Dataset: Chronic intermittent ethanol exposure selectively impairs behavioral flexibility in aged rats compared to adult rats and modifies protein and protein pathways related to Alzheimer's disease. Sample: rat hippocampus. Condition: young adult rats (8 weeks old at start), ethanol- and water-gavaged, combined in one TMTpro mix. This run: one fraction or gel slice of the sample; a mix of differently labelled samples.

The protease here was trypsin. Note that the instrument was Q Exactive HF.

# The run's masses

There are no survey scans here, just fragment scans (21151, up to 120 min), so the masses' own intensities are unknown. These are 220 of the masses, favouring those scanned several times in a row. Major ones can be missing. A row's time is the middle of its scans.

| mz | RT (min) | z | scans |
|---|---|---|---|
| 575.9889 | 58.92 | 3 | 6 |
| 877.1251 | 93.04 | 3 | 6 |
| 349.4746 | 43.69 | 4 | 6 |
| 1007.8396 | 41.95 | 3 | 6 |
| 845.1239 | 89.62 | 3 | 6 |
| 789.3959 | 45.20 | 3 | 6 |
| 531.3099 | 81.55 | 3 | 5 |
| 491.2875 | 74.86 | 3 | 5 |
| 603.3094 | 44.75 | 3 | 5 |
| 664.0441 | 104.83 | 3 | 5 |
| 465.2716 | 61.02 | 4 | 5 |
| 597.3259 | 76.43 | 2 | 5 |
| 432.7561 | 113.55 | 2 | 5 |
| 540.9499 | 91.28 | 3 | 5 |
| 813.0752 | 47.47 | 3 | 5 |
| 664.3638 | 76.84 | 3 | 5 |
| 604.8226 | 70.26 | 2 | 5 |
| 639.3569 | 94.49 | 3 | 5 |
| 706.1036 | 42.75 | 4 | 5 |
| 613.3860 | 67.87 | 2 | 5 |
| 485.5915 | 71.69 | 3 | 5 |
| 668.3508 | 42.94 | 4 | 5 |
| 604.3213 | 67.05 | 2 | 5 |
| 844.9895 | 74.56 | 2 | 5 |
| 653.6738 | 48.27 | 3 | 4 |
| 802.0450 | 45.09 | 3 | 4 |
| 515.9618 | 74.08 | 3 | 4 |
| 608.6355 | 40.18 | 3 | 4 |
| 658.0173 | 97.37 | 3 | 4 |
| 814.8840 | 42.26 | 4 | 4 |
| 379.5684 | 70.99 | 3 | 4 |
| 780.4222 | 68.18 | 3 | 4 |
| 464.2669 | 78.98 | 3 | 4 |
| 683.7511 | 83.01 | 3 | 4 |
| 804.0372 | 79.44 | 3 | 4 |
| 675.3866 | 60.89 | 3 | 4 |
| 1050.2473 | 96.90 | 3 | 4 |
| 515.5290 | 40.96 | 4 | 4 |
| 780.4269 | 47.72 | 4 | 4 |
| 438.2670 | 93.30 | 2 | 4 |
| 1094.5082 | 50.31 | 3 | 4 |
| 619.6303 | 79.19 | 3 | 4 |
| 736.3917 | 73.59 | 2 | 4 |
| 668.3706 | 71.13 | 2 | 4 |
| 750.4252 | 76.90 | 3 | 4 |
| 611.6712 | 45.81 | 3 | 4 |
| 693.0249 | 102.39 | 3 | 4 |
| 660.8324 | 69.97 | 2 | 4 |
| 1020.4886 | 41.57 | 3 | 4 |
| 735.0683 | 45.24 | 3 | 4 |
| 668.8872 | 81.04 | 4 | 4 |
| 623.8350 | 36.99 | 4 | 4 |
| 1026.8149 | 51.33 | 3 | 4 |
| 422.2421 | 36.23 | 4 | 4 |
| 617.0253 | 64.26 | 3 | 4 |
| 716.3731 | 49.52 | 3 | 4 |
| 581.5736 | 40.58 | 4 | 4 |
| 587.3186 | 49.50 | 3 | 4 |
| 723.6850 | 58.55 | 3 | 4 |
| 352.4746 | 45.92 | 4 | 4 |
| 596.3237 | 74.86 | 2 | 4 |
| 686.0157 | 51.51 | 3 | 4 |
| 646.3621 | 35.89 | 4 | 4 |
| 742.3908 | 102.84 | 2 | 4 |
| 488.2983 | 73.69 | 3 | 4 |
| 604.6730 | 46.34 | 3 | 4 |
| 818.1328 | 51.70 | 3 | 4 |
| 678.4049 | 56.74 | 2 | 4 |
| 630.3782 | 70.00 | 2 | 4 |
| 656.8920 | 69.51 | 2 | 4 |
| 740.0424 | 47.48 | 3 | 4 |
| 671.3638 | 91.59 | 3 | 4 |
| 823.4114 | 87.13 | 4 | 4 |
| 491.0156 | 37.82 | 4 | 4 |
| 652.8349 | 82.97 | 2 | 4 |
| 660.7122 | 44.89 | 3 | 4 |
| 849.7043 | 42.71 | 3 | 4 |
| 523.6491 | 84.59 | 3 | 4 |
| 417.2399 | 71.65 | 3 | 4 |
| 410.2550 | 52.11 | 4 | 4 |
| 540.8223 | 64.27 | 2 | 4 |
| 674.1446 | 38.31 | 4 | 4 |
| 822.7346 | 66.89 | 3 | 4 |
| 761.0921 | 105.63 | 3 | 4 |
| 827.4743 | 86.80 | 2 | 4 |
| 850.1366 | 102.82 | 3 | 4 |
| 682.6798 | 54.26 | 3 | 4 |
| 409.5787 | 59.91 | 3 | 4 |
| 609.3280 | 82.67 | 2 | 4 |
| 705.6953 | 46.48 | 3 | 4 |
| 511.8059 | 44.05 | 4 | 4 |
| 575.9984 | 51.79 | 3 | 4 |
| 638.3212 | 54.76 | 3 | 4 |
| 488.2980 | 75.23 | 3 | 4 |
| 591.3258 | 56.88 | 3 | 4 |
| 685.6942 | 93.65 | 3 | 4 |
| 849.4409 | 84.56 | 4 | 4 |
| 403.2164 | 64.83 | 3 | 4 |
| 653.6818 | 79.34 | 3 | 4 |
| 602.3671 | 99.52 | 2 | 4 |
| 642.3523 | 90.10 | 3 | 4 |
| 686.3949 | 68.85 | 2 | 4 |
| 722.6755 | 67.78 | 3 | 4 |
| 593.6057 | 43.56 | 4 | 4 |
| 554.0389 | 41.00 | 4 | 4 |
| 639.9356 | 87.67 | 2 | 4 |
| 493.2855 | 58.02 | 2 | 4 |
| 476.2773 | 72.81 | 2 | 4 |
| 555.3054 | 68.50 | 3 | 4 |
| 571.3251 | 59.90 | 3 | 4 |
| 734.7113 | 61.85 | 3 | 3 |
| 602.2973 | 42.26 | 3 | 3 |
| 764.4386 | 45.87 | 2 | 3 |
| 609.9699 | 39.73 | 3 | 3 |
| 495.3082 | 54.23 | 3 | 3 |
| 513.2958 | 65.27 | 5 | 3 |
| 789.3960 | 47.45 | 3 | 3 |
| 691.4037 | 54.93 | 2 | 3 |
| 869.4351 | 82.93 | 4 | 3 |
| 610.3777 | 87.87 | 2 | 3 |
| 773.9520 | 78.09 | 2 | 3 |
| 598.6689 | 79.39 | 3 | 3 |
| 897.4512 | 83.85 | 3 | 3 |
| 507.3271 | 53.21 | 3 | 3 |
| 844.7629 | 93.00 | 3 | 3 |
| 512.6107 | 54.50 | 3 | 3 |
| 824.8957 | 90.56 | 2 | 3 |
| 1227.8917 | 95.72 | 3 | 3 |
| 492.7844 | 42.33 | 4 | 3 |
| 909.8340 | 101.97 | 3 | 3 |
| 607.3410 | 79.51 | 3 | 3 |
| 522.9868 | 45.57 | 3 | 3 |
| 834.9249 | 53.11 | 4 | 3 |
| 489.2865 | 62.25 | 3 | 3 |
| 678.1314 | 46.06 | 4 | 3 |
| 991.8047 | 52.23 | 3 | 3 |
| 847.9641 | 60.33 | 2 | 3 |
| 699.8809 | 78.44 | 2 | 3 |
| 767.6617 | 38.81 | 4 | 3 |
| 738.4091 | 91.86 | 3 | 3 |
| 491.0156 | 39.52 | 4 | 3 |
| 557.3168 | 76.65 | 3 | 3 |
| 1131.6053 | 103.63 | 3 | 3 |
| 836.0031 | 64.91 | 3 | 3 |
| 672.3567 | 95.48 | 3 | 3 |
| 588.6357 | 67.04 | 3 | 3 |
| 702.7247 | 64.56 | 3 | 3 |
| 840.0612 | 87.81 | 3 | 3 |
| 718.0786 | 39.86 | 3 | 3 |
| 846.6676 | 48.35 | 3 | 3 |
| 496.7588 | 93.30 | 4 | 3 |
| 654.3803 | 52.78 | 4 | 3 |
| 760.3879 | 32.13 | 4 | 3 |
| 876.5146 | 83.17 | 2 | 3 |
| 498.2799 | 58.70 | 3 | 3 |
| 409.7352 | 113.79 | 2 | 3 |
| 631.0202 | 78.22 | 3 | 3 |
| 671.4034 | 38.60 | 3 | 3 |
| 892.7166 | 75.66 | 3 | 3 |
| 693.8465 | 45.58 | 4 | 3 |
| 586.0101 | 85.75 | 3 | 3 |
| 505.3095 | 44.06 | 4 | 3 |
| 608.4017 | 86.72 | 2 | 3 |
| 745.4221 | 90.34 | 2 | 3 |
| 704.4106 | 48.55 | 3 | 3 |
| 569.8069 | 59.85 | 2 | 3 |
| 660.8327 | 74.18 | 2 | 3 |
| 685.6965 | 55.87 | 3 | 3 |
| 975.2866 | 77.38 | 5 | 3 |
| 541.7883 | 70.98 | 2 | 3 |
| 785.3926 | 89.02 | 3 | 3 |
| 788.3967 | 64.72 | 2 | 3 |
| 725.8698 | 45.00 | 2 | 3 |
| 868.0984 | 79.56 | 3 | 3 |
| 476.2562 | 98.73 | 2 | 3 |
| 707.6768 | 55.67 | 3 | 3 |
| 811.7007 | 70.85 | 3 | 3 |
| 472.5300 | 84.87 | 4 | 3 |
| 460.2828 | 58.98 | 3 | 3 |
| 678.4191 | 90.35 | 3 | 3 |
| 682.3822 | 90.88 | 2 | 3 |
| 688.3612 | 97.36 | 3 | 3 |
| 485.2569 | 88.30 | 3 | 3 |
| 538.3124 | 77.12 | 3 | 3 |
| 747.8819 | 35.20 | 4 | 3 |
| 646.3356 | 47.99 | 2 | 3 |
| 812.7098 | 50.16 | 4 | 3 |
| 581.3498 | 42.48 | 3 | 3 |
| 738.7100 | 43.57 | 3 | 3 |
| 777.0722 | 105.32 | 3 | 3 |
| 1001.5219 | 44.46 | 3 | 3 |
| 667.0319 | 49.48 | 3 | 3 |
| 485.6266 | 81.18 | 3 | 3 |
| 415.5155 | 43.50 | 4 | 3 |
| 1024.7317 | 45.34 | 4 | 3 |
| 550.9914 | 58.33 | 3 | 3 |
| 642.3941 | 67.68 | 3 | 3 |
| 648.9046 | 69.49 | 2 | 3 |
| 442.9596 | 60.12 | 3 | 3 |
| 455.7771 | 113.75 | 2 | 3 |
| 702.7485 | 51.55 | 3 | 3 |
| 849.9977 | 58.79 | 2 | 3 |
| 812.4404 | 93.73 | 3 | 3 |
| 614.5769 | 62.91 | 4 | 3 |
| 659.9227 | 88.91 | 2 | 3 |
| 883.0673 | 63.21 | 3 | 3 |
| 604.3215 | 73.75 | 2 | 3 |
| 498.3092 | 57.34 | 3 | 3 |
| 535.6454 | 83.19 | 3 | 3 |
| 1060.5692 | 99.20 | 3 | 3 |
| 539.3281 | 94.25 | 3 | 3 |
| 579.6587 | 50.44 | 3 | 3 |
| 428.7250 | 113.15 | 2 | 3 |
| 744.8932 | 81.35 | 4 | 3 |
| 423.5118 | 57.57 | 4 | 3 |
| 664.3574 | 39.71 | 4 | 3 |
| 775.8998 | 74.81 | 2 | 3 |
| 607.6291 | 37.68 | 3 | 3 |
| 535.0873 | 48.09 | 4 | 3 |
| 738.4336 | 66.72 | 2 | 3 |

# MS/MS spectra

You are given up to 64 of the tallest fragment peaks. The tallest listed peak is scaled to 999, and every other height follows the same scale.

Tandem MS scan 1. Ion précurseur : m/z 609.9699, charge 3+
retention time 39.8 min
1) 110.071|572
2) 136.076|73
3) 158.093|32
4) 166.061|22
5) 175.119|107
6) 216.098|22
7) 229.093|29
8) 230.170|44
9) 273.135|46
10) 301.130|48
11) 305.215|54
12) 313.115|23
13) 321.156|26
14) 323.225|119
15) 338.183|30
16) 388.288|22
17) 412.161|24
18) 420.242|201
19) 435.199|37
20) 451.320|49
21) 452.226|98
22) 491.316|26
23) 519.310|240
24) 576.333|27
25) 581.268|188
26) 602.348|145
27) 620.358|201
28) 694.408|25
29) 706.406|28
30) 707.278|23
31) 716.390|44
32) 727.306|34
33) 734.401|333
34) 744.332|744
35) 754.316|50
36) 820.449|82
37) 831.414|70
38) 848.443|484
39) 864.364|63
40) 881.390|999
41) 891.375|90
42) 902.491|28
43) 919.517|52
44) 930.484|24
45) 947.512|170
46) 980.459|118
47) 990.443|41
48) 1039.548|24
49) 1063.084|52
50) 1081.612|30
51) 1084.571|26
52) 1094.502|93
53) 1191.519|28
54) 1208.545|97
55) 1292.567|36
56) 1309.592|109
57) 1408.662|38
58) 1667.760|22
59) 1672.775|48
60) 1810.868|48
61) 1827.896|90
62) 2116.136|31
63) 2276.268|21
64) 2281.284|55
Shortlist:
1. (tmtpro)-DVTNNVHYENYR	0.99
From: Septin-7 (Septin7, Q9WVC0)
Fragment assignments:
- imm H, 110.071
- imm Y, 136.076
- y1-NH3, 158.093
- y1, 175.119
- TN internal, 216.098
- NN internal, 229.093
- HY-CO internal, 273.135
- HY internal, 301.130
- intact tag, 305.215
- y2-NH3, 321.156
- y2, 338.183
- b1, 420.242
- y3-NH3, 435.199
- y3, 452.226
- a2, 491.316
- b2, 519.310
- y4, 581.268
- b3-H2O, 602.348
- b3, 620.358
- a4, 706.406
- b4-H2O, 716.390
- y5-NH3, 727.306
- b4, 734.401
- y5, 744.332
- a5, 820.449
- b5-NH3, 831.414
- b5, 848.443
- y6-NH3, 864.364
- y6, 881.390
- a6, 919.517
- b6-NH3, 930.484
- b6, 947.512
- y7, 980.459
- b7, 1084.571
- y8, 1094.502
- y9-NH3, 1191.519
- y9, 1208.545
- y10-NH3, 1292.567
- y10, 1309.592
- y11, 1408.662
- parent, 1827.896

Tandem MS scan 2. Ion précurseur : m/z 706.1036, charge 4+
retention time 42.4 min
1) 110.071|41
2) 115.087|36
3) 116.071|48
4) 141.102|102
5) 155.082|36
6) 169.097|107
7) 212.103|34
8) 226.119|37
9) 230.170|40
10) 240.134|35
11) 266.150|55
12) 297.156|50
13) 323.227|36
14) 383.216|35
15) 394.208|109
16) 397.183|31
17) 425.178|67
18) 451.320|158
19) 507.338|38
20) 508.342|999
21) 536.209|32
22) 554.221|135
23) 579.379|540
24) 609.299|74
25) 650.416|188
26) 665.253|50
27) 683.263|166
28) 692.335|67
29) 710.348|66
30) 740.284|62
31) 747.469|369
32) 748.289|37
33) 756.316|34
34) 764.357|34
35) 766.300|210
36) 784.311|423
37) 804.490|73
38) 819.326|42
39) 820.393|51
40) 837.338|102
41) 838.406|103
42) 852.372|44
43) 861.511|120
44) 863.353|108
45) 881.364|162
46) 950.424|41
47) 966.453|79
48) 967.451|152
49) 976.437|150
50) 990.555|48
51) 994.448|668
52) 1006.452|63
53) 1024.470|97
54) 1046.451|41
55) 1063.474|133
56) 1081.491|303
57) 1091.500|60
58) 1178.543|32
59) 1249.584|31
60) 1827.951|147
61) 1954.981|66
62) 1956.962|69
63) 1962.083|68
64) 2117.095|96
Shortlist:
1. TEGHEETPLPPAQSQTQEGGPAAGK(tmtpro)	0.99
From: Microtubule-associated protein 6 (Map6, Q63560)
Fragment assignments:
- imm H, 110.071
- PA-CO internal, 141.102
- GP internal, 155.082
- PA internal, 169.097
- GGP internal, 212.103
- GPA internal, 226.119
- PAA internal, 240.134
- PPA internal, 266.150
- PAQ internal, 297.156
- PPAQ internal, 394.208
- a4, 397.183
- b4, 425.178
- y1, 451.320
- y2, 508.342
- b5-H2O, 536.209
- b5, 554.221
- y3, 579.379
- PPAQSQ internal, 609.299
- y4, 650.416
- b6-H2O, 665.253
- b6, 683.263
- y5, 747.469
- a7, 756.316
- b7-H2O, 766.300
- b7, 784.311
- y6, 804.490
- y7, 861.511
- b8-H2O, 863.353
- b8, 881.364
- a9, 966.453
- b9-H2O, 976.437
- y8, 990.555
- b9, 994.448
- b10, 1091.500
- y16, 1827.951

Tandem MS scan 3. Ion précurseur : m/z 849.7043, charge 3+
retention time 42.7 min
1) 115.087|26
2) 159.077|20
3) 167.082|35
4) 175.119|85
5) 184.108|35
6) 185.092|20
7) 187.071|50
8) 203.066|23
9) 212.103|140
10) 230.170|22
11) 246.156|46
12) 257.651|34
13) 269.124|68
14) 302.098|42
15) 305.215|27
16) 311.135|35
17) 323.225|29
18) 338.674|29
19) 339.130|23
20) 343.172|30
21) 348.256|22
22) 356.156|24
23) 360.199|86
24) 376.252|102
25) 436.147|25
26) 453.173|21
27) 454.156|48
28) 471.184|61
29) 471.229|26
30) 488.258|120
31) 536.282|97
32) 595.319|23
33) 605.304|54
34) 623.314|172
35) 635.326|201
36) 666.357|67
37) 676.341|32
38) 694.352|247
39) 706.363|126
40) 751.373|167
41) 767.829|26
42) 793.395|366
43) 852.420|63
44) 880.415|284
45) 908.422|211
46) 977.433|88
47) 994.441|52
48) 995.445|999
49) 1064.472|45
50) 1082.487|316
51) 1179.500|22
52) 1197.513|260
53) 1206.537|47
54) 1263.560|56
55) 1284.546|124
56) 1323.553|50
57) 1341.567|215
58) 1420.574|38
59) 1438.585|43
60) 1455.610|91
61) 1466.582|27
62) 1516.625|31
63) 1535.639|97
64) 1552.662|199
Shortlist:
1. (tmtpro)-AC(cam)SAGEDPNGSDSSDSAFQNAR	0.99
From: Prickle planar cell polarity protein 2 (Prickle2, A0ABK0LLG8)
Fragment assignments:
- SA internal, 159.077
- y1, 175.119
- PN-CO internal, 184.108
- GE internal, 187.071
- SD internal, 203.066
- PN internal, 212.103
- y2, 246.156
- PNG internal, 269.124
- GED internal, 302.098
- intact tag, 305.215
- y3-NH3, 343.172
- a1, 348.256
- PNGS internal, 356.156
- y3, 360.199
- b1, 376.252
- PNGSD internal, 471.184
- y4-NH3, 471.229
- y4, 488.258
- b2, 536.282
- a3, 595.319
- b3-H2O, 605.304
- b3, 623.314
- y5, 635.326
- a4, 666.357
- b4-H2O, 676.341
- b4, 694.352
- y6, 706.363
- b5, 751.373
- y15-H2O^2, 767.829
- y7, 793.395
- a6, 852.420
- b6, 880.415
- y8, 908.422
- b7-H2O, 977.433
- b7, 995.445
- y10-H2O, 1064.472
- y10, 1082.487
- y11-H2O, 1179.500
- y11, 1197.513
- b9, 1206.537
- b10, 1263.560
- y12, 1284.546
- y13-H2O, 1323.553
- y13, 1341.567
- y14-NH3, 1438.585
- y14, 1455.610
- b13, 1552.662

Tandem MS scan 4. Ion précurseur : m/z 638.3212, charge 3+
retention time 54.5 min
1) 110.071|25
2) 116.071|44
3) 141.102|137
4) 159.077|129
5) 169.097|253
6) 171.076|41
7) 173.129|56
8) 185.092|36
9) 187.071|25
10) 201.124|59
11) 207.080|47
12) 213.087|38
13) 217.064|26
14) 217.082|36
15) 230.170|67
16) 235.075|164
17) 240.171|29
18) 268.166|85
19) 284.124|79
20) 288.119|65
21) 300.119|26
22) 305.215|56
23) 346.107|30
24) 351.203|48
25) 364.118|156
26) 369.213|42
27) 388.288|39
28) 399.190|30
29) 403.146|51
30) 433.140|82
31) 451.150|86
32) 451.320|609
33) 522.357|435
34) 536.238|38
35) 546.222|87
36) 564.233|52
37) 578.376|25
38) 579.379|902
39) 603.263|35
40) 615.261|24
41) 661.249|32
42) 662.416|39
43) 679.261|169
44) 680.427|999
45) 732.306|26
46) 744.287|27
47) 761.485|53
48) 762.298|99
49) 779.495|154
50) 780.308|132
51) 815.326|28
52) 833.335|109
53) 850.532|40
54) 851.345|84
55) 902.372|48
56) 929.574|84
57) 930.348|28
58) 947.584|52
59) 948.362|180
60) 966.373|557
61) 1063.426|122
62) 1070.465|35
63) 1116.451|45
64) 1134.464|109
Shortlist:
1. M(ox)SESLDTADPAVTGAK(tmtpro)	0.99
From: Ras-related protein Rab-3A (Rab3a, P63012)
Fragment assignments:
- PA-CO internal, 141.102
- TG internal, 159.077
- PA internal, 169.097
- b2-CH4SO, 171.076
- SL-CO internal, 173.129
- DP-CO internal, 185.092
- AD internal, 187.071
- SL internal, 201.124
- a2, 207.080
- DP internal, 213.087
- b2-H2O, 217.064
- SE internal, 217.082
- b2, 235.075
- PAV internal, 268.166
- ADP internal, 284.124
- DTA internal, 288.119
- b3-CH4SO, 300.119
- intact tag, 305.215
- b3-H2O, 346.107
- b3, 364.118
- PAVT internal, 369.213
- DTAD internal, 403.146
- b4-H2O, 433.140
- b4, 451.150
- y1, 451.320
- y2, 522.357
- a5, 536.238
- b5-H2O, 546.222
- b5, 564.233
- y3, 579.379
- b6-CH4SO, 615.261
- b6-H2O, 661.249
- y4-H2O, 662.416
- b6, 679.261
- y4, 680.427
- y5-H2O, 761.485
- b7-H2O, 762.298
- y5, 779.495
- b7, 780.308
- b8-H2O, 833.335
- y6, 850.532
- b8, 851.345
- b9-CH4SO, 902.372
- y7-H2O, 929.574
- y7, 947.584
- b9-H2O, 948.362
- b9, 966.373
- b10, 1063.426
- b11-CH4SO, 1070.465
- b11-H2O, 1116.451
- b11, 1134.464

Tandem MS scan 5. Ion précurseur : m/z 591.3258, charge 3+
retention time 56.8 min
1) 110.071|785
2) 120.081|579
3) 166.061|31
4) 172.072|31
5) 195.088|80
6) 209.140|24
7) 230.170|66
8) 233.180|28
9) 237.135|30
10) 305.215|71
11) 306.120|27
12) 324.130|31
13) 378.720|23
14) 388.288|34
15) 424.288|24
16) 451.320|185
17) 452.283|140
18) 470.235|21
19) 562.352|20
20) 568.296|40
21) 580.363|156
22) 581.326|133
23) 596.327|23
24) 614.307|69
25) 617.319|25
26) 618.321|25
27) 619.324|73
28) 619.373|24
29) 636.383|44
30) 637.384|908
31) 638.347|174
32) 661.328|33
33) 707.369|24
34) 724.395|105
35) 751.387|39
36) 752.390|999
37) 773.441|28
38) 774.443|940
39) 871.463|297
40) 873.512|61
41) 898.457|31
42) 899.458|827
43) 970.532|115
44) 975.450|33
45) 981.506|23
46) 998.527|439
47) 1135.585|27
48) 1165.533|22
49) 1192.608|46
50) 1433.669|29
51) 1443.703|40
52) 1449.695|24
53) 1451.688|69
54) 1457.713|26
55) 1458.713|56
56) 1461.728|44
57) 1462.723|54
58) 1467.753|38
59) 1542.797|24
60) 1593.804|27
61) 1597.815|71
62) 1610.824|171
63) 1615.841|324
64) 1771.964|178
Shortlist:
1. (tmtpro)-FEGNFVHGEK(tmtpro)	0.99
From: Histone-lysine N-methyltransferase SETD7 (Setd7, A0A8I6A0F7)
Fragment assignments:
- imm H, 110.071
- imm F, 120.081
- GN internal, 172.072
- HG internal, 195.088
- VH-CO internal, 209.140
- VH internal, 237.135
- intact tag, 305.215
- HGE-H2O internal, 306.120
- HGE internal, 324.130
- y4-H2O^2, 378.720
- a1, 424.288
- y1, 451.320
- b1, 452.283
- y2-H2O, 562.352
- b7^2, 568.296
- y2, 580.363
- b2, 581.326
- y8^2, 596.327
- y3-H2O, 619.373
- y3, 637.384
- b3, 638.347
- b9^2, 661.328
- a4, 724.395
- b4, 752.390
- y4, 774.443
- a5, 871.463
- y5, 873.512
- b5, 899.458
- a6, 970.532
- b6-NH3, 981.506
- b6, 998.527
- b7, 1135.585
- b8, 1192.608
- parent, 1771.964

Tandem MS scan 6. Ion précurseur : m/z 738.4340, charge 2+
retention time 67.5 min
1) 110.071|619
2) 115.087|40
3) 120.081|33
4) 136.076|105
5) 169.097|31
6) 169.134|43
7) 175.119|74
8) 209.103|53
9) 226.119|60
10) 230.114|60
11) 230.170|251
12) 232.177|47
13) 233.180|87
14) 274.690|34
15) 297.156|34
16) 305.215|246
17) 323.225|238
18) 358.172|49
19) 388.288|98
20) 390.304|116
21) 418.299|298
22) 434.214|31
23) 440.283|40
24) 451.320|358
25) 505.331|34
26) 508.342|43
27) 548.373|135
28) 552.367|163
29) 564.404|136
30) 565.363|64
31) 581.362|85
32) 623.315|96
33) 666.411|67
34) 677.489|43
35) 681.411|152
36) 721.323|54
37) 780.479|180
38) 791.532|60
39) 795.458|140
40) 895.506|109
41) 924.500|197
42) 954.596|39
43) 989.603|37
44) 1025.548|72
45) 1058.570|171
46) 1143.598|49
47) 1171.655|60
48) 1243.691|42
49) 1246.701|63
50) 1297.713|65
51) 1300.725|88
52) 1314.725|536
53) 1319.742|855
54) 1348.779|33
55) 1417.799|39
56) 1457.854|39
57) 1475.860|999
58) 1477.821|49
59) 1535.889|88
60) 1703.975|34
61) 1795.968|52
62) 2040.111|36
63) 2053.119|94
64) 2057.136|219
Shortlist:
1. (tmtpro)-LYDVETK(tmtpro)	0.99
From: SCY1-like protein 2 (Scyl2, A0A0G2JVC2)
Fragment assignments:
- imm Y, 136.076
- intact tag, 305.215
- a1, 390.304
- b1, 418.299
- y1, 451.320
- y2, 552.367
- b2, 581.362
- y3, 681.411
- y4, 780.479
- b4, 795.458
- y5, 895.506
- b5, 924.500
- b6, 1025.548
- y6, 1058.570
- parent, 1475.860

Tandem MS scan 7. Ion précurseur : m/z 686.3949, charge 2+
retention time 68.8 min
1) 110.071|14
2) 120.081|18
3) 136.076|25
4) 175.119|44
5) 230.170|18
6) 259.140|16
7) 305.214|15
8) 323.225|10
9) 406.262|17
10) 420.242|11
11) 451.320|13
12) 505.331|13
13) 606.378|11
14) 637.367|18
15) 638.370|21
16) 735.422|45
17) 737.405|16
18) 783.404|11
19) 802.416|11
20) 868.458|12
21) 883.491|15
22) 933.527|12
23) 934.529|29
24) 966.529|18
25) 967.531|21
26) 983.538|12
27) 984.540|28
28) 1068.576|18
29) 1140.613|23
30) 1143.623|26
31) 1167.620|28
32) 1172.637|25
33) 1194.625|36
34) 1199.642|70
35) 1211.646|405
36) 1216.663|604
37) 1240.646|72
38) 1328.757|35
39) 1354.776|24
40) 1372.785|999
Shortlist:
1. (tmtpro)-TVTEFTITR	0.90
From: Tenascin-R (Tnr, F1LQ63)
Fragment assignments:
- imm F, 120.081
- y1, 175.119
- y2-NH3, 259.140
- intact tag, 305.214
- b1, 406.262
- b2, 505.331
- b3, 606.378
- y5, 637.367
- b4, 735.422
- y8, 966.529
- y8 iso1, 967.531
- b6, 983.538

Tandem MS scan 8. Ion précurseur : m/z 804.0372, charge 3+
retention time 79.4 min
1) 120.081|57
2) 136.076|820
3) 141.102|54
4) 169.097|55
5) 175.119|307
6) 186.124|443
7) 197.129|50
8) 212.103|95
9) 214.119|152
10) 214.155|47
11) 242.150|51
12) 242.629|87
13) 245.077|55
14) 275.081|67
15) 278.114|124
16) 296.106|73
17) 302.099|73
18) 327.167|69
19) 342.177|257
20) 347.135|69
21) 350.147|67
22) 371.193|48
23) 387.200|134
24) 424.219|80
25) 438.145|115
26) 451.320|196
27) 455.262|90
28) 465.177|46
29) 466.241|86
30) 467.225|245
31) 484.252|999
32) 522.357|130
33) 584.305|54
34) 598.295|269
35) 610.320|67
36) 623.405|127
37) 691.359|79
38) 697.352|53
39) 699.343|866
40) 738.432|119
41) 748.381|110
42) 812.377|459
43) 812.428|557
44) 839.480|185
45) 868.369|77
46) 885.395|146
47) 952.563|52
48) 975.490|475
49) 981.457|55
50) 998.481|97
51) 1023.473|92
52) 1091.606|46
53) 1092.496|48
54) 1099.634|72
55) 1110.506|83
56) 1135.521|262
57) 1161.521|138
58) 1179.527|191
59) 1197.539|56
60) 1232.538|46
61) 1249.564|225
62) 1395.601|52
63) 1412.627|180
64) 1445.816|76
Shortlist:
1. NVQLEDEGIYNC(cam)YITNPPDR	0.99
From: Sodium channel regulatory subunit beta-2 (Scn2b, P54900)
Fragment assignments:
- imm Y, 136.076
- y1, 175.119
- a2, 186.124
- NP internal, 212.103
- b2, 214.119
- QL-CO internal, 214.155
- QL internal, 242.150
- y4^2, 242.629
- ED internal, 245.077
- NC(cam) internal, 275.081
- YN internal, 278.114
- DEG internal, 302.099
- b3, 342.177
- QLE internal, 371.193
- y3, 387.200
- YNC(cam) internal, 438.145
- b4, 455.262
- y4-H2O, 466.241
- y4-NH3, 467.225
- y4, 484.252
- b5, 584.305
- y5, 598.295
- y7, 812.428
- b8-NH3, 868.369
- b8, 885.395
- y8, 975.490
- b9-NH3, 981.457
- b9, 998.481
- y9, 1135.521
- y10-NH3, 1232.538
- y10, 1249.564
- y11-NH3, 1395.601
- y11, 1412.627

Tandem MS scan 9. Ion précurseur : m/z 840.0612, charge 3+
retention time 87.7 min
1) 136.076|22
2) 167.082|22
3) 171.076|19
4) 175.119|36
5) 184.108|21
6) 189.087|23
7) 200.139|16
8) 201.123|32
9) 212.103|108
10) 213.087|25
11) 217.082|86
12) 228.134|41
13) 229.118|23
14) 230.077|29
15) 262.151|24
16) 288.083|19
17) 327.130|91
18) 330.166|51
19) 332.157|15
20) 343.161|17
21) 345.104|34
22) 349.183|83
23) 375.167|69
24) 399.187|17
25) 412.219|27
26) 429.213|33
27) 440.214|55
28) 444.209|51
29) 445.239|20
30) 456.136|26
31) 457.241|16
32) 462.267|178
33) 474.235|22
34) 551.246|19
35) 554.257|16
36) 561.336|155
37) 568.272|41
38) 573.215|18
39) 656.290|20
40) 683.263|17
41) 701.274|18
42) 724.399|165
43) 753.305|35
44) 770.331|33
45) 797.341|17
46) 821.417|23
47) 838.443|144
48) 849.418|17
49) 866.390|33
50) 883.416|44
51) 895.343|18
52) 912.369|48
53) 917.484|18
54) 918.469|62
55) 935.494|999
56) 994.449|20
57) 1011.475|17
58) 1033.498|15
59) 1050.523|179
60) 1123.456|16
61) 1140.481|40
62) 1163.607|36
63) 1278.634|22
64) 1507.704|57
Shortlist:
1. TDLNPDNLQGGDDLDPNYVLSSR	0.99
From: Creatine kinase B-type (Ckb, P07335)
Fragment assignments:
- imm Y, 136.076
- y1, 175.119
- NP-CO internal, 184.108
- a2, 189.087
- LN-CO internal, 200.139
- LS internal, 201.123
- NP internal, 212.103
- PD internal, 213.087
- b2, 217.082
- LN internal, 228.134
- DL internal, 229.118
- DN internal, 230.077
- y2, 262.151
- GDD internal, 288.083
- NPD internal, 327.130
- b3, 330.166
- y3-NH3, 332.157
- DLN internal, 343.161
- GGDD internal, 345.104
- y3, 349.183
- PNY internal, 375.167
- DLNP internal, 440.214
- b4, 444.209
- y4-NH3, 445.239
- y4, 462.267
- PNYV internal, 474.235
- y5, 561.336
- PDNLQ internal, 568.272
- b6, 656.290
- y6, 724.399
- b7-NH3, 753.305
- b7, 770.331
- y7-NH3, 821.417
- y7, 838.443
- b8-NH3, 866.390
- b8, 883.416
- y8-H2O, 917.484
- y8-NH3, 918.469
- y8, 935.494
- b9-NH3, 994.449
- b9, 1011.475
- y9-NH3, 1033.498
- y9, 1050.523
- y10, 1163.607
- y11, 1278.634
- y14, 1507.704

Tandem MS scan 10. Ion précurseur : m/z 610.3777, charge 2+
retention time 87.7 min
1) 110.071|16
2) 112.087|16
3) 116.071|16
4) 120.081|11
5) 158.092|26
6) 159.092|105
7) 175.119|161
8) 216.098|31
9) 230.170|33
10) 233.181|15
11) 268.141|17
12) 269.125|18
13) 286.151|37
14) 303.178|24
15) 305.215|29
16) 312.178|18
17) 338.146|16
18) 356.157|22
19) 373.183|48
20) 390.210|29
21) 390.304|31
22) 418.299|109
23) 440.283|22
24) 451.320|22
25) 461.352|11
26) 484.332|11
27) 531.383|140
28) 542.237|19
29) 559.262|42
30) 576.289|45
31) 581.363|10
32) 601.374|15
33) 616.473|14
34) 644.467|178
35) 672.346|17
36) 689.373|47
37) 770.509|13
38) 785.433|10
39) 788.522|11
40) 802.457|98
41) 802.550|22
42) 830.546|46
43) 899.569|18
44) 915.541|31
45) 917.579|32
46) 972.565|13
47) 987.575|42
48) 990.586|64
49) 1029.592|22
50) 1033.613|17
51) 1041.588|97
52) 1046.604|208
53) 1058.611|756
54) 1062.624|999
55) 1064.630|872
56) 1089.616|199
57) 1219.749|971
Shortlist:
1. (tmtpro)-LLLWSQR	0.99
From: Plectin (Plec, P30427)
Fragment assignments:
- imm R-NH3, 112.087
- y1-NH3, 158.092
- imm W, 159.092
- y1, 175.119
- y2-NH3, 286.151
- y2, 303.178
- intact tag, 305.215
- y3-NH3, 373.183
- y3, 390.210
- a1, 390.304
- b1, 418.299
- b2, 531.383
- y4-NH3, 559.262
- y4, 576.289
- parent-H2O^2, 601.374
- a3, 616.473
- b3, 644.467
- y5-NH3, 672.346
- y5, 689.373
- y6-NH3, 785.433
- y6, 802.457
- a4, 802.550
- b4, 830.546
- b5-H2O, 899.569
- b5, 917.579
- parent, 1219.749

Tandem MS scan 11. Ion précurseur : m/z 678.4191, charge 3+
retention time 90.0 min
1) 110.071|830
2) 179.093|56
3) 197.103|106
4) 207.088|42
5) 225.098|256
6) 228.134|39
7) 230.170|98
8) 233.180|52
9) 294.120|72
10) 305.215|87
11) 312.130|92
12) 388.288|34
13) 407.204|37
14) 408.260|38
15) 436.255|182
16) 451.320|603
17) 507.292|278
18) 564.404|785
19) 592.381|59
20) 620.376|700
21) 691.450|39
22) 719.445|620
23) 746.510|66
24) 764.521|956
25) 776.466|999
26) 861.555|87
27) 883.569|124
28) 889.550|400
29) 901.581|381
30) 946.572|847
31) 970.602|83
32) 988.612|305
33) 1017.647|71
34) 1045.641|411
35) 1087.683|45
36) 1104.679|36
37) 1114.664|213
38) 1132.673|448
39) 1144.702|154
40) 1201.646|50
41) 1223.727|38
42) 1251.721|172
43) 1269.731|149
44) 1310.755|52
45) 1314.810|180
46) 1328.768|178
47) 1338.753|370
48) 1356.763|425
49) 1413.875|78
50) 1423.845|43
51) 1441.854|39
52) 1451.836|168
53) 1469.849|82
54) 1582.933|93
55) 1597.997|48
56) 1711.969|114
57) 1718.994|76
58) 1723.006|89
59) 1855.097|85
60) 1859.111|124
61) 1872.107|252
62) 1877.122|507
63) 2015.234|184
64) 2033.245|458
Shortlist:
1. (tmtpro)-MALVGLGVSHSILK(tmtpro)	0.99
From: Cytochrome b-c1 complex subunit 2, mitochondrial (Uqcrc2, P32551)
Fragment assignments:
- imm H, 110.071
- SH-CO internal, 197.103
- SH-H2O internal, 207.088
- SH internal, 225.098
- GLG internal, 228.134
- SHS-H2O internal, 294.120
- intact tag, 305.215
- SHS internal, 312.130
- a1, 408.260
- b1, 436.255
- y1, 451.320
- b2, 507.292
- y2, 564.404
- a3, 592.381
- b3, 620.376
- a4, 691.450
- b4, 719.445
- y4-H2O, 746.510
- y4, 764.521
- b5, 776.466
- a6, 861.555
- y5-H2O, 883.569
- b6, 889.550
- y5, 901.581
- b7, 946.572
- y6-H2O, 970.602
- y6, 988.612
- a8, 1017.647
- b8, 1045.641
- y7, 1087.683
- a9, 1104.679
- b9-H2O, 1114.664
- b9, 1132.673
- y8, 1144.702
- b10-H2O, 1251.721
- b10, 1269.731
- y10, 1314.810
- a11, 1328.768
- b11-H2O, 1338.753
- b11, 1356.763
- y11, 1413.875
- a12, 1441.854
- b12-H2O, 1451.836
- b12, 1469.849
- b13, 1582.933
- y13, 1597.997
- parent, 2033.245

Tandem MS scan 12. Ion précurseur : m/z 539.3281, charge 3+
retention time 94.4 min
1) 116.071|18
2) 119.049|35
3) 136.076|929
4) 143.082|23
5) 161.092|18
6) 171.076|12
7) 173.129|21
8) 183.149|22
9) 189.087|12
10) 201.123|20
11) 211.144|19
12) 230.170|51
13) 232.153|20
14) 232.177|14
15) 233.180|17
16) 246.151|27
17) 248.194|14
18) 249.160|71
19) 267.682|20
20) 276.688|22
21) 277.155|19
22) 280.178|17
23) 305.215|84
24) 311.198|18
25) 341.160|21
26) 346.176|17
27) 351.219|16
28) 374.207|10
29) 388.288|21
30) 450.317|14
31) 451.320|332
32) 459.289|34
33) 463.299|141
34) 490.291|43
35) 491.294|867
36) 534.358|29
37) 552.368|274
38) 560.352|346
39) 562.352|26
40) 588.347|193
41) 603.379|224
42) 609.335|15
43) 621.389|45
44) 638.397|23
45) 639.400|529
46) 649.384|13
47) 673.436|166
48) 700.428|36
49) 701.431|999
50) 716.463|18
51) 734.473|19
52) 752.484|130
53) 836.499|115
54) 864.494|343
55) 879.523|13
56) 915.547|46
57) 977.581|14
Shortlist:
1. (tmtpro)-WPLYLSTK(tmtpro)	0.99
From: Isocitrate dehydrogenase [NADP], mitochondrial (Idh2, P56574) (or a close relative)
Fragment assignments:
- imm Y, 136.076
- ST-CO internal, 161.092
- ST-H2O internal, 171.076
- LS-CO internal, 173.129
- PL-CO internal, 183.149
- ST internal, 189.087
- LS internal, 201.123
- PL internal, 211.144
- LY-CO internal, 249.160
- y2-H2O^2, 267.682
- y2^2, 276.688
- LY internal, 277.155
- intact tag, 305.215
- y3-H2O^2, 311.198
- PLY internal, 374.207
- y1, 451.320
- a1, 463.299
- b1, 491.294
- y2-H2O, 534.358
- y2, 552.368
- a2, 560.352
- b2, 588.347
- y3-H2O, 621.389
- y3, 639.400
- a3, 673.436
- b3, 701.431
- y4-H2O, 734.473
- y4, 752.484
- a4, 836.499
- b4, 864.494
- y5, 915.547
- b5, 977.581

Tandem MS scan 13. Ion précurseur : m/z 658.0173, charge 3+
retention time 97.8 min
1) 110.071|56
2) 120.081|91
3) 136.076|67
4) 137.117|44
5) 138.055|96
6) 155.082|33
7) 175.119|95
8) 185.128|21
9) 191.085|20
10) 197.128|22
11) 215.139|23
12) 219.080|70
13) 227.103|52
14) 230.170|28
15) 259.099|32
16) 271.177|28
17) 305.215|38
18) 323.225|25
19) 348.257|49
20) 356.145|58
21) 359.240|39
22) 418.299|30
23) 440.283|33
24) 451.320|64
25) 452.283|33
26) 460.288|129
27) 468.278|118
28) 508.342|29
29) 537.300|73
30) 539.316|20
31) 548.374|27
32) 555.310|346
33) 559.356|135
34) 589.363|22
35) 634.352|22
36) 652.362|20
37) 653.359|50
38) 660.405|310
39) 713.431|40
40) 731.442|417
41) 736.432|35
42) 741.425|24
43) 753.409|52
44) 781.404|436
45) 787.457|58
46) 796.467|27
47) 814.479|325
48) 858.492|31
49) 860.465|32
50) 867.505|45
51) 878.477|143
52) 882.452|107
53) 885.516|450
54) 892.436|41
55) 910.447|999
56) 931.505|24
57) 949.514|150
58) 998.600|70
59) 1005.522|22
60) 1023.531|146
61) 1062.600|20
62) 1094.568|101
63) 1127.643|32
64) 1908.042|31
Shortlist:
1. (tmtpro)-YSPEEIAM(ox)ATVTALR	0.99
From: Fructose-bisphosphate aldolase C (Aldoc, P09117)
Fragment assignments:
- imm Y, 136.076
- y1, 175.119
- IA internal, 185.128
- AM(ox)-CO internal, 191.085
- AM(ox) internal, 219.080
- PE internal, 227.103
- y2-NH3, 271.177
- intact tag, 305.215
- PEE internal, 356.145
- y3, 359.240
- a1, 440.283
- y4, 460.288
- b1, 468.278
- b2-H2O, 537.300
- b2, 555.310
- y5, 559.356
- b3-H2O, 634.352
- b3, 652.362
- y6, 660.405
- y7-H2O, 713.431
- y7, 731.442
- a4, 753.409
- b4, 781.404
- y8-CH4SO, 814.479
- y8-H2O, 860.465
- y8, 878.477
- a5, 882.452
- y9-CH4SO, 885.516
- b5-H2O, 892.436
- b5, 910.447
- y9-H2O, 931.505
- y9, 949.514
- y10-CH4SO, 998.600
- b6-H2O, 1005.522
- b6, 1023.531
- y10, 1062.600
- b7, 1094.568
- y11-CH4SO, 1127.643

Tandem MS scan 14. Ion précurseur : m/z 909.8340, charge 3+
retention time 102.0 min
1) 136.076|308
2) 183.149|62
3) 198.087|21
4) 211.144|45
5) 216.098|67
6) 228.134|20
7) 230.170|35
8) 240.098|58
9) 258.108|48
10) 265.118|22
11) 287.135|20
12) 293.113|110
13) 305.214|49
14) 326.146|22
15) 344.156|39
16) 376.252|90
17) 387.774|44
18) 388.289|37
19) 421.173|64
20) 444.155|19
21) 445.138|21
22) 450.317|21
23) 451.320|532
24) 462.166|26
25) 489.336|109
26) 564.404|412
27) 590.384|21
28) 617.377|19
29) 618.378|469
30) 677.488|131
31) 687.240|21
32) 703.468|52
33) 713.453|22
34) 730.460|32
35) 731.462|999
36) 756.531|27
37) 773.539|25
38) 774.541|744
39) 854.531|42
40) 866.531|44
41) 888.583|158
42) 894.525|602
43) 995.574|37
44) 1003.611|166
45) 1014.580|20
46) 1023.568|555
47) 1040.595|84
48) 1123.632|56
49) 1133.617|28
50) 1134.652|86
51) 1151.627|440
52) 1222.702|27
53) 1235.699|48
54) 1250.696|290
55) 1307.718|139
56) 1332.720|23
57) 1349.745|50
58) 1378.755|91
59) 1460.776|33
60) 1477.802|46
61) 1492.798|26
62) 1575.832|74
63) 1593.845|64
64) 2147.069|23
Shortlist:
1. (tmtpro)-AIEIYEQVGANTMDNPLLK(tmtpro)	0.99
From: Beta-soluble NSF attachment protein (Napb, P85969)
Fragment assignments:
- imm Y, 136.076
- PL-CO internal, 183.149
- NT-H2O internal, 198.087
- PL internal, 211.144
- NT internal, 216.098
- QV internal, 228.134
- EQ-H2O internal, 240.098
- EQ internal, 258.108
- YE-CO internal, 265.118
- ANT internal, 287.135
- YE internal, 293.113
- intact tag, 305.214
- GANT internal, 344.156
- b1, 376.252
- y4^2, 387.774
- YEQ internal, 421.173
- y1, 451.320
- NTMD internal, 462.166
- b2, 489.336
- y2, 564.404
- a3, 590.384
- b3, 618.378
- y3, 677.488
- a4, 703.468
- b4-H2O, 713.453
- b4, 731.462
- y4-H2O, 756.531
- y4, 774.541
- a5, 866.531
- y5, 888.583
- b5, 894.525
- a6, 995.574
- y6, 1003.611
- b6, 1023.568
- a7, 1123.632
- b7-H2O, 1133.617
- y7, 1134.652
- b7, 1151.627
- a8, 1222.702
- y8, 1235.699
- b8, 1250.696
- b9, 1307.718
- y9-NH3, 1332.720
- y9, 1349.745
- b10, 1378.755
- y11-NH3, 1460.776
- y11, 1477.802
- b11, 1492.798
- b12-H2O, 1575.832
- b12, 1593.845
- b17-NH3, 2147.069

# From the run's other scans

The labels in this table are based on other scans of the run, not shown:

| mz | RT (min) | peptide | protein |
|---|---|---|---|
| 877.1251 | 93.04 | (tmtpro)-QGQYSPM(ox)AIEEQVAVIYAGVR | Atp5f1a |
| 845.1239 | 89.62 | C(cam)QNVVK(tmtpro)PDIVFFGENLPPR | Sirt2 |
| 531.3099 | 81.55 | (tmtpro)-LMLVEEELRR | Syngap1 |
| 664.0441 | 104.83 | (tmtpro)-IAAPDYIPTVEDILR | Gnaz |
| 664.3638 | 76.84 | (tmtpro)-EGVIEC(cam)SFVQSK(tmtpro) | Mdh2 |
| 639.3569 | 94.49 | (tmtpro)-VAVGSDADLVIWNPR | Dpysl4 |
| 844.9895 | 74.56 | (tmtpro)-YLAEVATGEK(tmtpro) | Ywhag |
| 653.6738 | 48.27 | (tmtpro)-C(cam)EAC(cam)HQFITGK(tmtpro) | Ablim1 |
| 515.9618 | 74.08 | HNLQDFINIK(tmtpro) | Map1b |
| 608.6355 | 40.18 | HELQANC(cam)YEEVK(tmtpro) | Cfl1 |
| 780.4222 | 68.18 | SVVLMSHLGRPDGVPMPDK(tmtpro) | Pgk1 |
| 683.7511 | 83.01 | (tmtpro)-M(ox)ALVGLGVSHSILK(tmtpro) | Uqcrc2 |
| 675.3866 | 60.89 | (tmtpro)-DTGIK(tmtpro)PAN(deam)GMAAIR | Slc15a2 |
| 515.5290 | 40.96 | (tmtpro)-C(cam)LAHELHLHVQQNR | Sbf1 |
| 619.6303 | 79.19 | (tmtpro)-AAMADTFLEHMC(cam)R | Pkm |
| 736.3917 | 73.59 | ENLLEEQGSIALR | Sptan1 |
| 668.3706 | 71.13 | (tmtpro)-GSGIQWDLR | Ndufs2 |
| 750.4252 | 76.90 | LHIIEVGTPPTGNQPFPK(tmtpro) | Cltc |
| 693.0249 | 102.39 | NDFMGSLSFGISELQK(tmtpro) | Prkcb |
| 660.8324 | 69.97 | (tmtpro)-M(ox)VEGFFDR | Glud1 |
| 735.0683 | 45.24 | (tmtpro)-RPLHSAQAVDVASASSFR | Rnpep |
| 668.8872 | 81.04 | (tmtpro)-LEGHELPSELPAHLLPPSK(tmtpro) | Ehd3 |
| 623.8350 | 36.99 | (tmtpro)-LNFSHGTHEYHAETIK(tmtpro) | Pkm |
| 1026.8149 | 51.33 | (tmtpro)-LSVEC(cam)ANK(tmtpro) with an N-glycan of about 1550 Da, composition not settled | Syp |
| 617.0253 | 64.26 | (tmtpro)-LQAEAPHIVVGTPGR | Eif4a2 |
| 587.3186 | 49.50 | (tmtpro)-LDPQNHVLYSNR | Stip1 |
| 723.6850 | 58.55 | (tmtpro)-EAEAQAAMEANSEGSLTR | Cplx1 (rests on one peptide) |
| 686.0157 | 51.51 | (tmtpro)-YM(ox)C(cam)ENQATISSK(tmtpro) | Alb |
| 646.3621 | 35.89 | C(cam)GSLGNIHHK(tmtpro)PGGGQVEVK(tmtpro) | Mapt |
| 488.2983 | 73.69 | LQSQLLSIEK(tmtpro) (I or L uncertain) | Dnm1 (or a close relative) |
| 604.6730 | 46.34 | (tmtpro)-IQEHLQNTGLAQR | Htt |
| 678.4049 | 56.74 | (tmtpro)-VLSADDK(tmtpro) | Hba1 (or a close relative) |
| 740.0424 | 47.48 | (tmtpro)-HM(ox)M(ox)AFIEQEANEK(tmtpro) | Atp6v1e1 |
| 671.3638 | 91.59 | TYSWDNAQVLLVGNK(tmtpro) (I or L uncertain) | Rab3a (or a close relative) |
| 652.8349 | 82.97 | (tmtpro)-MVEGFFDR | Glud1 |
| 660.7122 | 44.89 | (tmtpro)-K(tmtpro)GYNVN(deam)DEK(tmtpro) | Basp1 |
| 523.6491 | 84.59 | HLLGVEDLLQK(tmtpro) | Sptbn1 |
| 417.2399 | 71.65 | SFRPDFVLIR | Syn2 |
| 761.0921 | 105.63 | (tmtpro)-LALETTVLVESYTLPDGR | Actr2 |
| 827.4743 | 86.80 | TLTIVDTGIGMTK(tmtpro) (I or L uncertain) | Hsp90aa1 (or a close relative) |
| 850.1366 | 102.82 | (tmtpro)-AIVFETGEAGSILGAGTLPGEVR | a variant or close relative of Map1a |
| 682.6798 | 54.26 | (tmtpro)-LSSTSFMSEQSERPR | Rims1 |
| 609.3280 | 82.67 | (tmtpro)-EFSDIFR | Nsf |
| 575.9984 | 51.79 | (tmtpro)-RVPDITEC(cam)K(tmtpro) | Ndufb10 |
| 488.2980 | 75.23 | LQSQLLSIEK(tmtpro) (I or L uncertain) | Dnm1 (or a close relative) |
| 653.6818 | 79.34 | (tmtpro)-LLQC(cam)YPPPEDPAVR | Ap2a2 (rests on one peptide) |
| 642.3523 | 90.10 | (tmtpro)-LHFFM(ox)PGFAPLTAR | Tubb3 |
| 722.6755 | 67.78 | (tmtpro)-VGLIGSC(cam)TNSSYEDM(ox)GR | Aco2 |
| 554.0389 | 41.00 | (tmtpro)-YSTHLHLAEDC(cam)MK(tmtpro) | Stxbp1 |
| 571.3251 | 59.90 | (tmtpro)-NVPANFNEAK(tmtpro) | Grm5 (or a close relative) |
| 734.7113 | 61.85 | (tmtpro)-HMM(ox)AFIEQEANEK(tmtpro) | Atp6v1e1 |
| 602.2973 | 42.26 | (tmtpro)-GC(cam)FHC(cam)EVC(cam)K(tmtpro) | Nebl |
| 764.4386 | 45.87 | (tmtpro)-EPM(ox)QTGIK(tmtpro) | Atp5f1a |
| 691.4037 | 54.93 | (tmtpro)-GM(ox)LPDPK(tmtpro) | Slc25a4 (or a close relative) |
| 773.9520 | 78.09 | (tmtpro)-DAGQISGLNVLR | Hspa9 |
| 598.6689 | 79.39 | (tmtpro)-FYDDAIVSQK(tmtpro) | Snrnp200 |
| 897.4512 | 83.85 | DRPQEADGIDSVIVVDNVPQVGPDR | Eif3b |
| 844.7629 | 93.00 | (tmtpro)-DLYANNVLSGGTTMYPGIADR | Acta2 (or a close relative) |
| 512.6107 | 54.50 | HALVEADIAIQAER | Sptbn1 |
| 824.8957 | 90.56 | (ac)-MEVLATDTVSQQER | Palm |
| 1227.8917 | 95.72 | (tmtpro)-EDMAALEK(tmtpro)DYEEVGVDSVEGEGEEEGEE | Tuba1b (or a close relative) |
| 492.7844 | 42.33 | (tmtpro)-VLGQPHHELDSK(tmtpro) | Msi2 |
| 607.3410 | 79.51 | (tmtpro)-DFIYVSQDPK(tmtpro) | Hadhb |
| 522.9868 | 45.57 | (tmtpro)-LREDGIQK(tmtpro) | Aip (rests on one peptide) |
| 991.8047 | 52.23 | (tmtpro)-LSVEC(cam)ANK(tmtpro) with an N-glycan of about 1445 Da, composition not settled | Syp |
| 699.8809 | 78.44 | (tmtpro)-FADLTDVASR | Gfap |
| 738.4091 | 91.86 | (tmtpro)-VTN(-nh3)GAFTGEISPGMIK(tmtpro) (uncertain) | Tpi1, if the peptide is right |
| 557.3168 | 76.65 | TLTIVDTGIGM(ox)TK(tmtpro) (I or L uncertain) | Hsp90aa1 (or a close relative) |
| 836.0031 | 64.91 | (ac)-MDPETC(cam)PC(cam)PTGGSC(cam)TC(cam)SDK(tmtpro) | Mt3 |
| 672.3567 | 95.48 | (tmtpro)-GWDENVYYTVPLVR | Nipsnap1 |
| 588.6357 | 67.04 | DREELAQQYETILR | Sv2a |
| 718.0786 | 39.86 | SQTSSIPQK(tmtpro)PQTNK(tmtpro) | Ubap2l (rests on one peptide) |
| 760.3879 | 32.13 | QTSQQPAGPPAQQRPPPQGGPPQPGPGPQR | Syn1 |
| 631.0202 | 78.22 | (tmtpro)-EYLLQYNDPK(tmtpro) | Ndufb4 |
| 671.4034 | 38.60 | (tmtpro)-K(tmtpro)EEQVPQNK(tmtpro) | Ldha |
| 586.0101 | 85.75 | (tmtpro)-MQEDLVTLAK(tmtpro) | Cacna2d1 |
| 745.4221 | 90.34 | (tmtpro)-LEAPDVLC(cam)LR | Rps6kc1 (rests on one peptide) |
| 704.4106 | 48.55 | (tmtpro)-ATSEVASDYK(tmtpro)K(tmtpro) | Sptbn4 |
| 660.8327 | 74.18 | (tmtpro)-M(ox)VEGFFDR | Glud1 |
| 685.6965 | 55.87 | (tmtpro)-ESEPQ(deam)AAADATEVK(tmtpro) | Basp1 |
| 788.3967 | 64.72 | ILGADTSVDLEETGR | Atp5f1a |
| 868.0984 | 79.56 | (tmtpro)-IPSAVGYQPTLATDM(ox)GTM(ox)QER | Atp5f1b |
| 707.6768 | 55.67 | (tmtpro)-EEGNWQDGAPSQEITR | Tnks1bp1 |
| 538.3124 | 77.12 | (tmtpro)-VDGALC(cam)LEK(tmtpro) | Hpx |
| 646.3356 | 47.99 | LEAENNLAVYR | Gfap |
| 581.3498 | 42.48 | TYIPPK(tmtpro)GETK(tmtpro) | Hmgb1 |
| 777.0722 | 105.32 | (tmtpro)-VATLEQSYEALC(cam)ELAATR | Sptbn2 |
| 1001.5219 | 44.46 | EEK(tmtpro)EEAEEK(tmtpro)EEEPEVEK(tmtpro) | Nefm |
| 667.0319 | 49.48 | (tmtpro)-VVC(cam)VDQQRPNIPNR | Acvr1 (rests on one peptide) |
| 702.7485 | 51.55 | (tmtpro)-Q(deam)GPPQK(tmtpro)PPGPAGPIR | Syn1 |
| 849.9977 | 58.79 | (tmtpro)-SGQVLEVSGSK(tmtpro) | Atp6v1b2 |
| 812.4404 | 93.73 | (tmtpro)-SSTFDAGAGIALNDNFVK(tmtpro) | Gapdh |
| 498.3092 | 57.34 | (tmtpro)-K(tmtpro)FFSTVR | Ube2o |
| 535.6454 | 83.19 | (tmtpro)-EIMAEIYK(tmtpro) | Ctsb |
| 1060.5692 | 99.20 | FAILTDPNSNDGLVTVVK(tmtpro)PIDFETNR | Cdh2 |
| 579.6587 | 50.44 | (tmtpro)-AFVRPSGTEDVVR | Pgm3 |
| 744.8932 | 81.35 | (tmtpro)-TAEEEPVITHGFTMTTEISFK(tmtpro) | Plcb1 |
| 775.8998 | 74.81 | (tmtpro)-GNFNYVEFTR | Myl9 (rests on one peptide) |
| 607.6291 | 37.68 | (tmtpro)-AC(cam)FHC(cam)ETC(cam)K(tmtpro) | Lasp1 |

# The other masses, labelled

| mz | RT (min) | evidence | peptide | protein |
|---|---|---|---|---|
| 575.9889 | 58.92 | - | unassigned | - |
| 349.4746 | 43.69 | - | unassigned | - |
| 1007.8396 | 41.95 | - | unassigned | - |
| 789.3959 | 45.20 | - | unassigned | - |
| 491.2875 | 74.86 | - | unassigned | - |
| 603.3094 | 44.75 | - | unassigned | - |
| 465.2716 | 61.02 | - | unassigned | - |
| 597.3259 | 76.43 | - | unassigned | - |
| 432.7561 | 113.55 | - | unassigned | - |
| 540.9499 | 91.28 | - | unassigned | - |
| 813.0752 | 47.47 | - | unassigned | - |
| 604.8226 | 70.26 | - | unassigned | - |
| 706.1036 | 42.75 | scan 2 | TEGHEETPLPPAQSQTQEGGPAAGK(tmtpro) | Map6 |
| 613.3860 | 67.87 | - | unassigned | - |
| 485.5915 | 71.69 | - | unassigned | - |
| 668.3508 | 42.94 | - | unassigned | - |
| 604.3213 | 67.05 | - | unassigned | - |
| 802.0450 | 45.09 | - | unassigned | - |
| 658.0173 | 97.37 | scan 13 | (tmtpro)-YSPEEIAM(ox)ATVTALR | Aldoc |
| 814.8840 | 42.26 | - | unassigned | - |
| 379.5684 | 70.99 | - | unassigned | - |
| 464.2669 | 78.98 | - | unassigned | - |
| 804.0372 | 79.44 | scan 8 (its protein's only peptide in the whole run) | NVQLEDEGIYNC(cam)YITNPPDR | Scn2b (rests on one peptide) |
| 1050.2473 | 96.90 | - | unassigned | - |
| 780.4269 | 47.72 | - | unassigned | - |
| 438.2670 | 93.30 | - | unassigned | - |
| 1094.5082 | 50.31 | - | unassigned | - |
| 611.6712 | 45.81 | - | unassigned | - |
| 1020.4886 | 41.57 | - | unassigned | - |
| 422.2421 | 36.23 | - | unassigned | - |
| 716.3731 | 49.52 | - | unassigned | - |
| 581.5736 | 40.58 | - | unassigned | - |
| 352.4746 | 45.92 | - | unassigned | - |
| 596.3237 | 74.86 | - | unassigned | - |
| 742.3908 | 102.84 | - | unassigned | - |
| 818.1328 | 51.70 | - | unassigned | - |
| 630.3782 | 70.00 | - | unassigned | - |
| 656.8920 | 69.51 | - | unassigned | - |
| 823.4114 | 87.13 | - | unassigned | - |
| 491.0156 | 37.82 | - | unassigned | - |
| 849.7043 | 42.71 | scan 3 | (tmtpro)-AC(cam)SAGEDPNGSDSSDSAFQNAR | Prickle2 |
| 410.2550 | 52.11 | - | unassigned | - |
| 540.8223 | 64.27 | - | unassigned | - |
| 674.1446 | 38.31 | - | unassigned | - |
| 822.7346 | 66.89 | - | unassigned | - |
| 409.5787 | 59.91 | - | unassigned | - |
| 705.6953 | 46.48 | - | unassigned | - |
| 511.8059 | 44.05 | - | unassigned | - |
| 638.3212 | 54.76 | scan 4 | M(ox)SESLDTADPAVTGAK(tmtpro) | Rab3a |
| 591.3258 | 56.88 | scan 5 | (tmtpro)-FEGNFVHGEK(tmtpro) | Setd7 |
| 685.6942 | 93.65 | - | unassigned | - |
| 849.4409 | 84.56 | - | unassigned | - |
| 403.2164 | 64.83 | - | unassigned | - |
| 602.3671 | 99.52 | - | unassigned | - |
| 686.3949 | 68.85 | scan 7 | (tmtpro)-TVTEFTITR | Tnr |
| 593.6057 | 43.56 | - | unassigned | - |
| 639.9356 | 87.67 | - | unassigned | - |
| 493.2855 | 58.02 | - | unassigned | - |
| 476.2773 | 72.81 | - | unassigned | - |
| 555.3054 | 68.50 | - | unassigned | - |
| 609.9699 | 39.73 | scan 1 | (tmtpro)-DVTNNVHYENYR | Septin7 |
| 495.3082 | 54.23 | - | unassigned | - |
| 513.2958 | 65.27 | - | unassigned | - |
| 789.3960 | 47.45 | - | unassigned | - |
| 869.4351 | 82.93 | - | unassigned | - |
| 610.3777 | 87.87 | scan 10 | (tmtpro)-LLLWSQR | Plec |
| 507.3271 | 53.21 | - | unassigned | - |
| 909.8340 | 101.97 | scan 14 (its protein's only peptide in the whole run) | (tmtpro)-AIEIYEQVGANTMDNPLLK(tmtpro) | Napb (rests on one peptide) |
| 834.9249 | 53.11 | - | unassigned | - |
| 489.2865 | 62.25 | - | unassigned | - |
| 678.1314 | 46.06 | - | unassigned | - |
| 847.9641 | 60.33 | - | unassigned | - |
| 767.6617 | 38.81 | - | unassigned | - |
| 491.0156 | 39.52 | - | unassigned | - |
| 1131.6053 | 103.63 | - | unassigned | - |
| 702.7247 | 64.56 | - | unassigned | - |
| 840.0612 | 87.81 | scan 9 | TDLNPDNLQGGDDLDPNYVLSSR | Ckb |
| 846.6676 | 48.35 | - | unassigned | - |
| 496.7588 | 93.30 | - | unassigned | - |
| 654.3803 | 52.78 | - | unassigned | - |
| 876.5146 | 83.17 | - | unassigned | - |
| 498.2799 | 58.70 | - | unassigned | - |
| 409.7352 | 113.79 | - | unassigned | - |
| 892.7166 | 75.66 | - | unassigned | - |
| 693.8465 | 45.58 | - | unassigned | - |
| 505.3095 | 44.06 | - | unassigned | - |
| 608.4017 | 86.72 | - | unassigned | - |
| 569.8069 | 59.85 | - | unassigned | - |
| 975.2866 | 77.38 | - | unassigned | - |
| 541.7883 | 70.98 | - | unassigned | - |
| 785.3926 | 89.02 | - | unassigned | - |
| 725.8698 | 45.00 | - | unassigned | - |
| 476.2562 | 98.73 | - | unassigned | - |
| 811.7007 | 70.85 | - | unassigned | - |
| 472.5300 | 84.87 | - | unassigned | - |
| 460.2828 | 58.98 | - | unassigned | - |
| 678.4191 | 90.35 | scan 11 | (tmtpro)-MALVGLGVSHSILK(tmtpro) | Uqcrc2 |
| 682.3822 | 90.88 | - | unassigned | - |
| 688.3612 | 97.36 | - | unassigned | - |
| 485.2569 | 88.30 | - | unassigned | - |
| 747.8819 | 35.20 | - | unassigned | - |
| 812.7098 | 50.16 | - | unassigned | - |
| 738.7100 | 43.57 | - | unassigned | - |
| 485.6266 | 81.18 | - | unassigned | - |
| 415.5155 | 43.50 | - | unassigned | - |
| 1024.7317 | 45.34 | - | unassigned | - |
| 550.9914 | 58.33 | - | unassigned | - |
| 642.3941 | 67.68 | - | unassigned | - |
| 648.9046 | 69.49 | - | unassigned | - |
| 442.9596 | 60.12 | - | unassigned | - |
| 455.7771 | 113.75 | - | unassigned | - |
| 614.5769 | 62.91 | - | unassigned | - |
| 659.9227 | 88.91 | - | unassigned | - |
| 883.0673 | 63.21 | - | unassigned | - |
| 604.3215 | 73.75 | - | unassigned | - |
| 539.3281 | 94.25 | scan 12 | (tmtpro)-WPLYLSTK(tmtpro) | Idh2 (or a close relative) |
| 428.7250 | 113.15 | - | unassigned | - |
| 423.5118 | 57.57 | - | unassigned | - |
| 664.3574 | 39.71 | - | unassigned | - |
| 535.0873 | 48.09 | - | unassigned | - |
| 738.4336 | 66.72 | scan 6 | (tmtpro)-LYDVETK(tmtpro) | Scyl2 |

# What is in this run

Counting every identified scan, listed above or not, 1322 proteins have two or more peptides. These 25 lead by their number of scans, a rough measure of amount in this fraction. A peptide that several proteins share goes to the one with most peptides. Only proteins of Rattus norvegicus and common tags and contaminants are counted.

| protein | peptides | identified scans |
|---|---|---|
| Tubulin beta-5 chain (Tubb5, P69897) | 21 | 60 |
| Sodium/potassium-transporting ATPase subunit alpha-3 (Atp1a3, P06687) | 28 | 58 |
| Spectrin alpha chain, non-erythrocytic 1 (Sptan1, P16086) | 33 | 51 |
| Clathrin heavy chain 1 (Cltc, P11442) | 30 | 50 |
| ATP synthase F(1) complex catalytic subunit beta, mitochondrial (Atp5f1b, P10719) | 14 | 48 |
| Tubulin alpha-1B chain (Tuba1b, Q6P9V9) (or a close relative) | 23 | 47 |
| Actin, cytoplasmic 1 (Actb, P60711) (or a close relative) | 16 | 44 |
| Synaptophysin (Syp, P07825) | 4 | 44 |
| Myelin proteolipid protein (Plp1, P60203) | 4 | 43 |
| Fructose-bisphosphate aldolase A (Aldoa, P05065) | 9 | 40 |
| ATP synthase F(1) complex subunit alpha, mitochondrial (Atp5f1a, P15999) | 19 | 38 |
| Glyceraldehyde-3-phosphate dehydrogenase (Gapdh, P04797) | 17 | 37 |
| Microtubule-associated protein 2 (Map2, P15146) | 22 | 34 |
| Cytoplasmic dynein 1 heavy chain 1 (Dync1h1, P38650) | 25 | 33 |
| Heat shock protein HSP 90-alpha (Hsp90aa1, P82995) | 12 | 33 |
| Spectrin beta chain (Sptbn1, A6JQC5) | 22 | 32 |
| Neurofilament medium polypeptide (Nefm, P12839) | 12 | 32 |
| Creatine kinase B-type (Ckb, P07335) | 7 | 29 |
| Dynamin-1 (Dnm1, P21575) | 15 | 28 |
| Calcium/calmodulin-dependent protein kinase type II subunit alpha (Camk2a, P11275) | 11 | 28 |
| Contactin-1 (Cntn1, Q63198) | 14 | 27 |
| Dihydropyrimidinase-related protein 2 (Dpysl2, P47942) | 10 | 27 |
| Syntaxin-binding protein 1 (Stxbp1, P61765) | 9 | 27 |
| Sodium/potassium-transporting ATPase subunit beta-1 (Atp1b1, P07340) | 5 | 26 |
| Microtubule-associated protein 1A (Map1a, P34926) | 14 | 25 |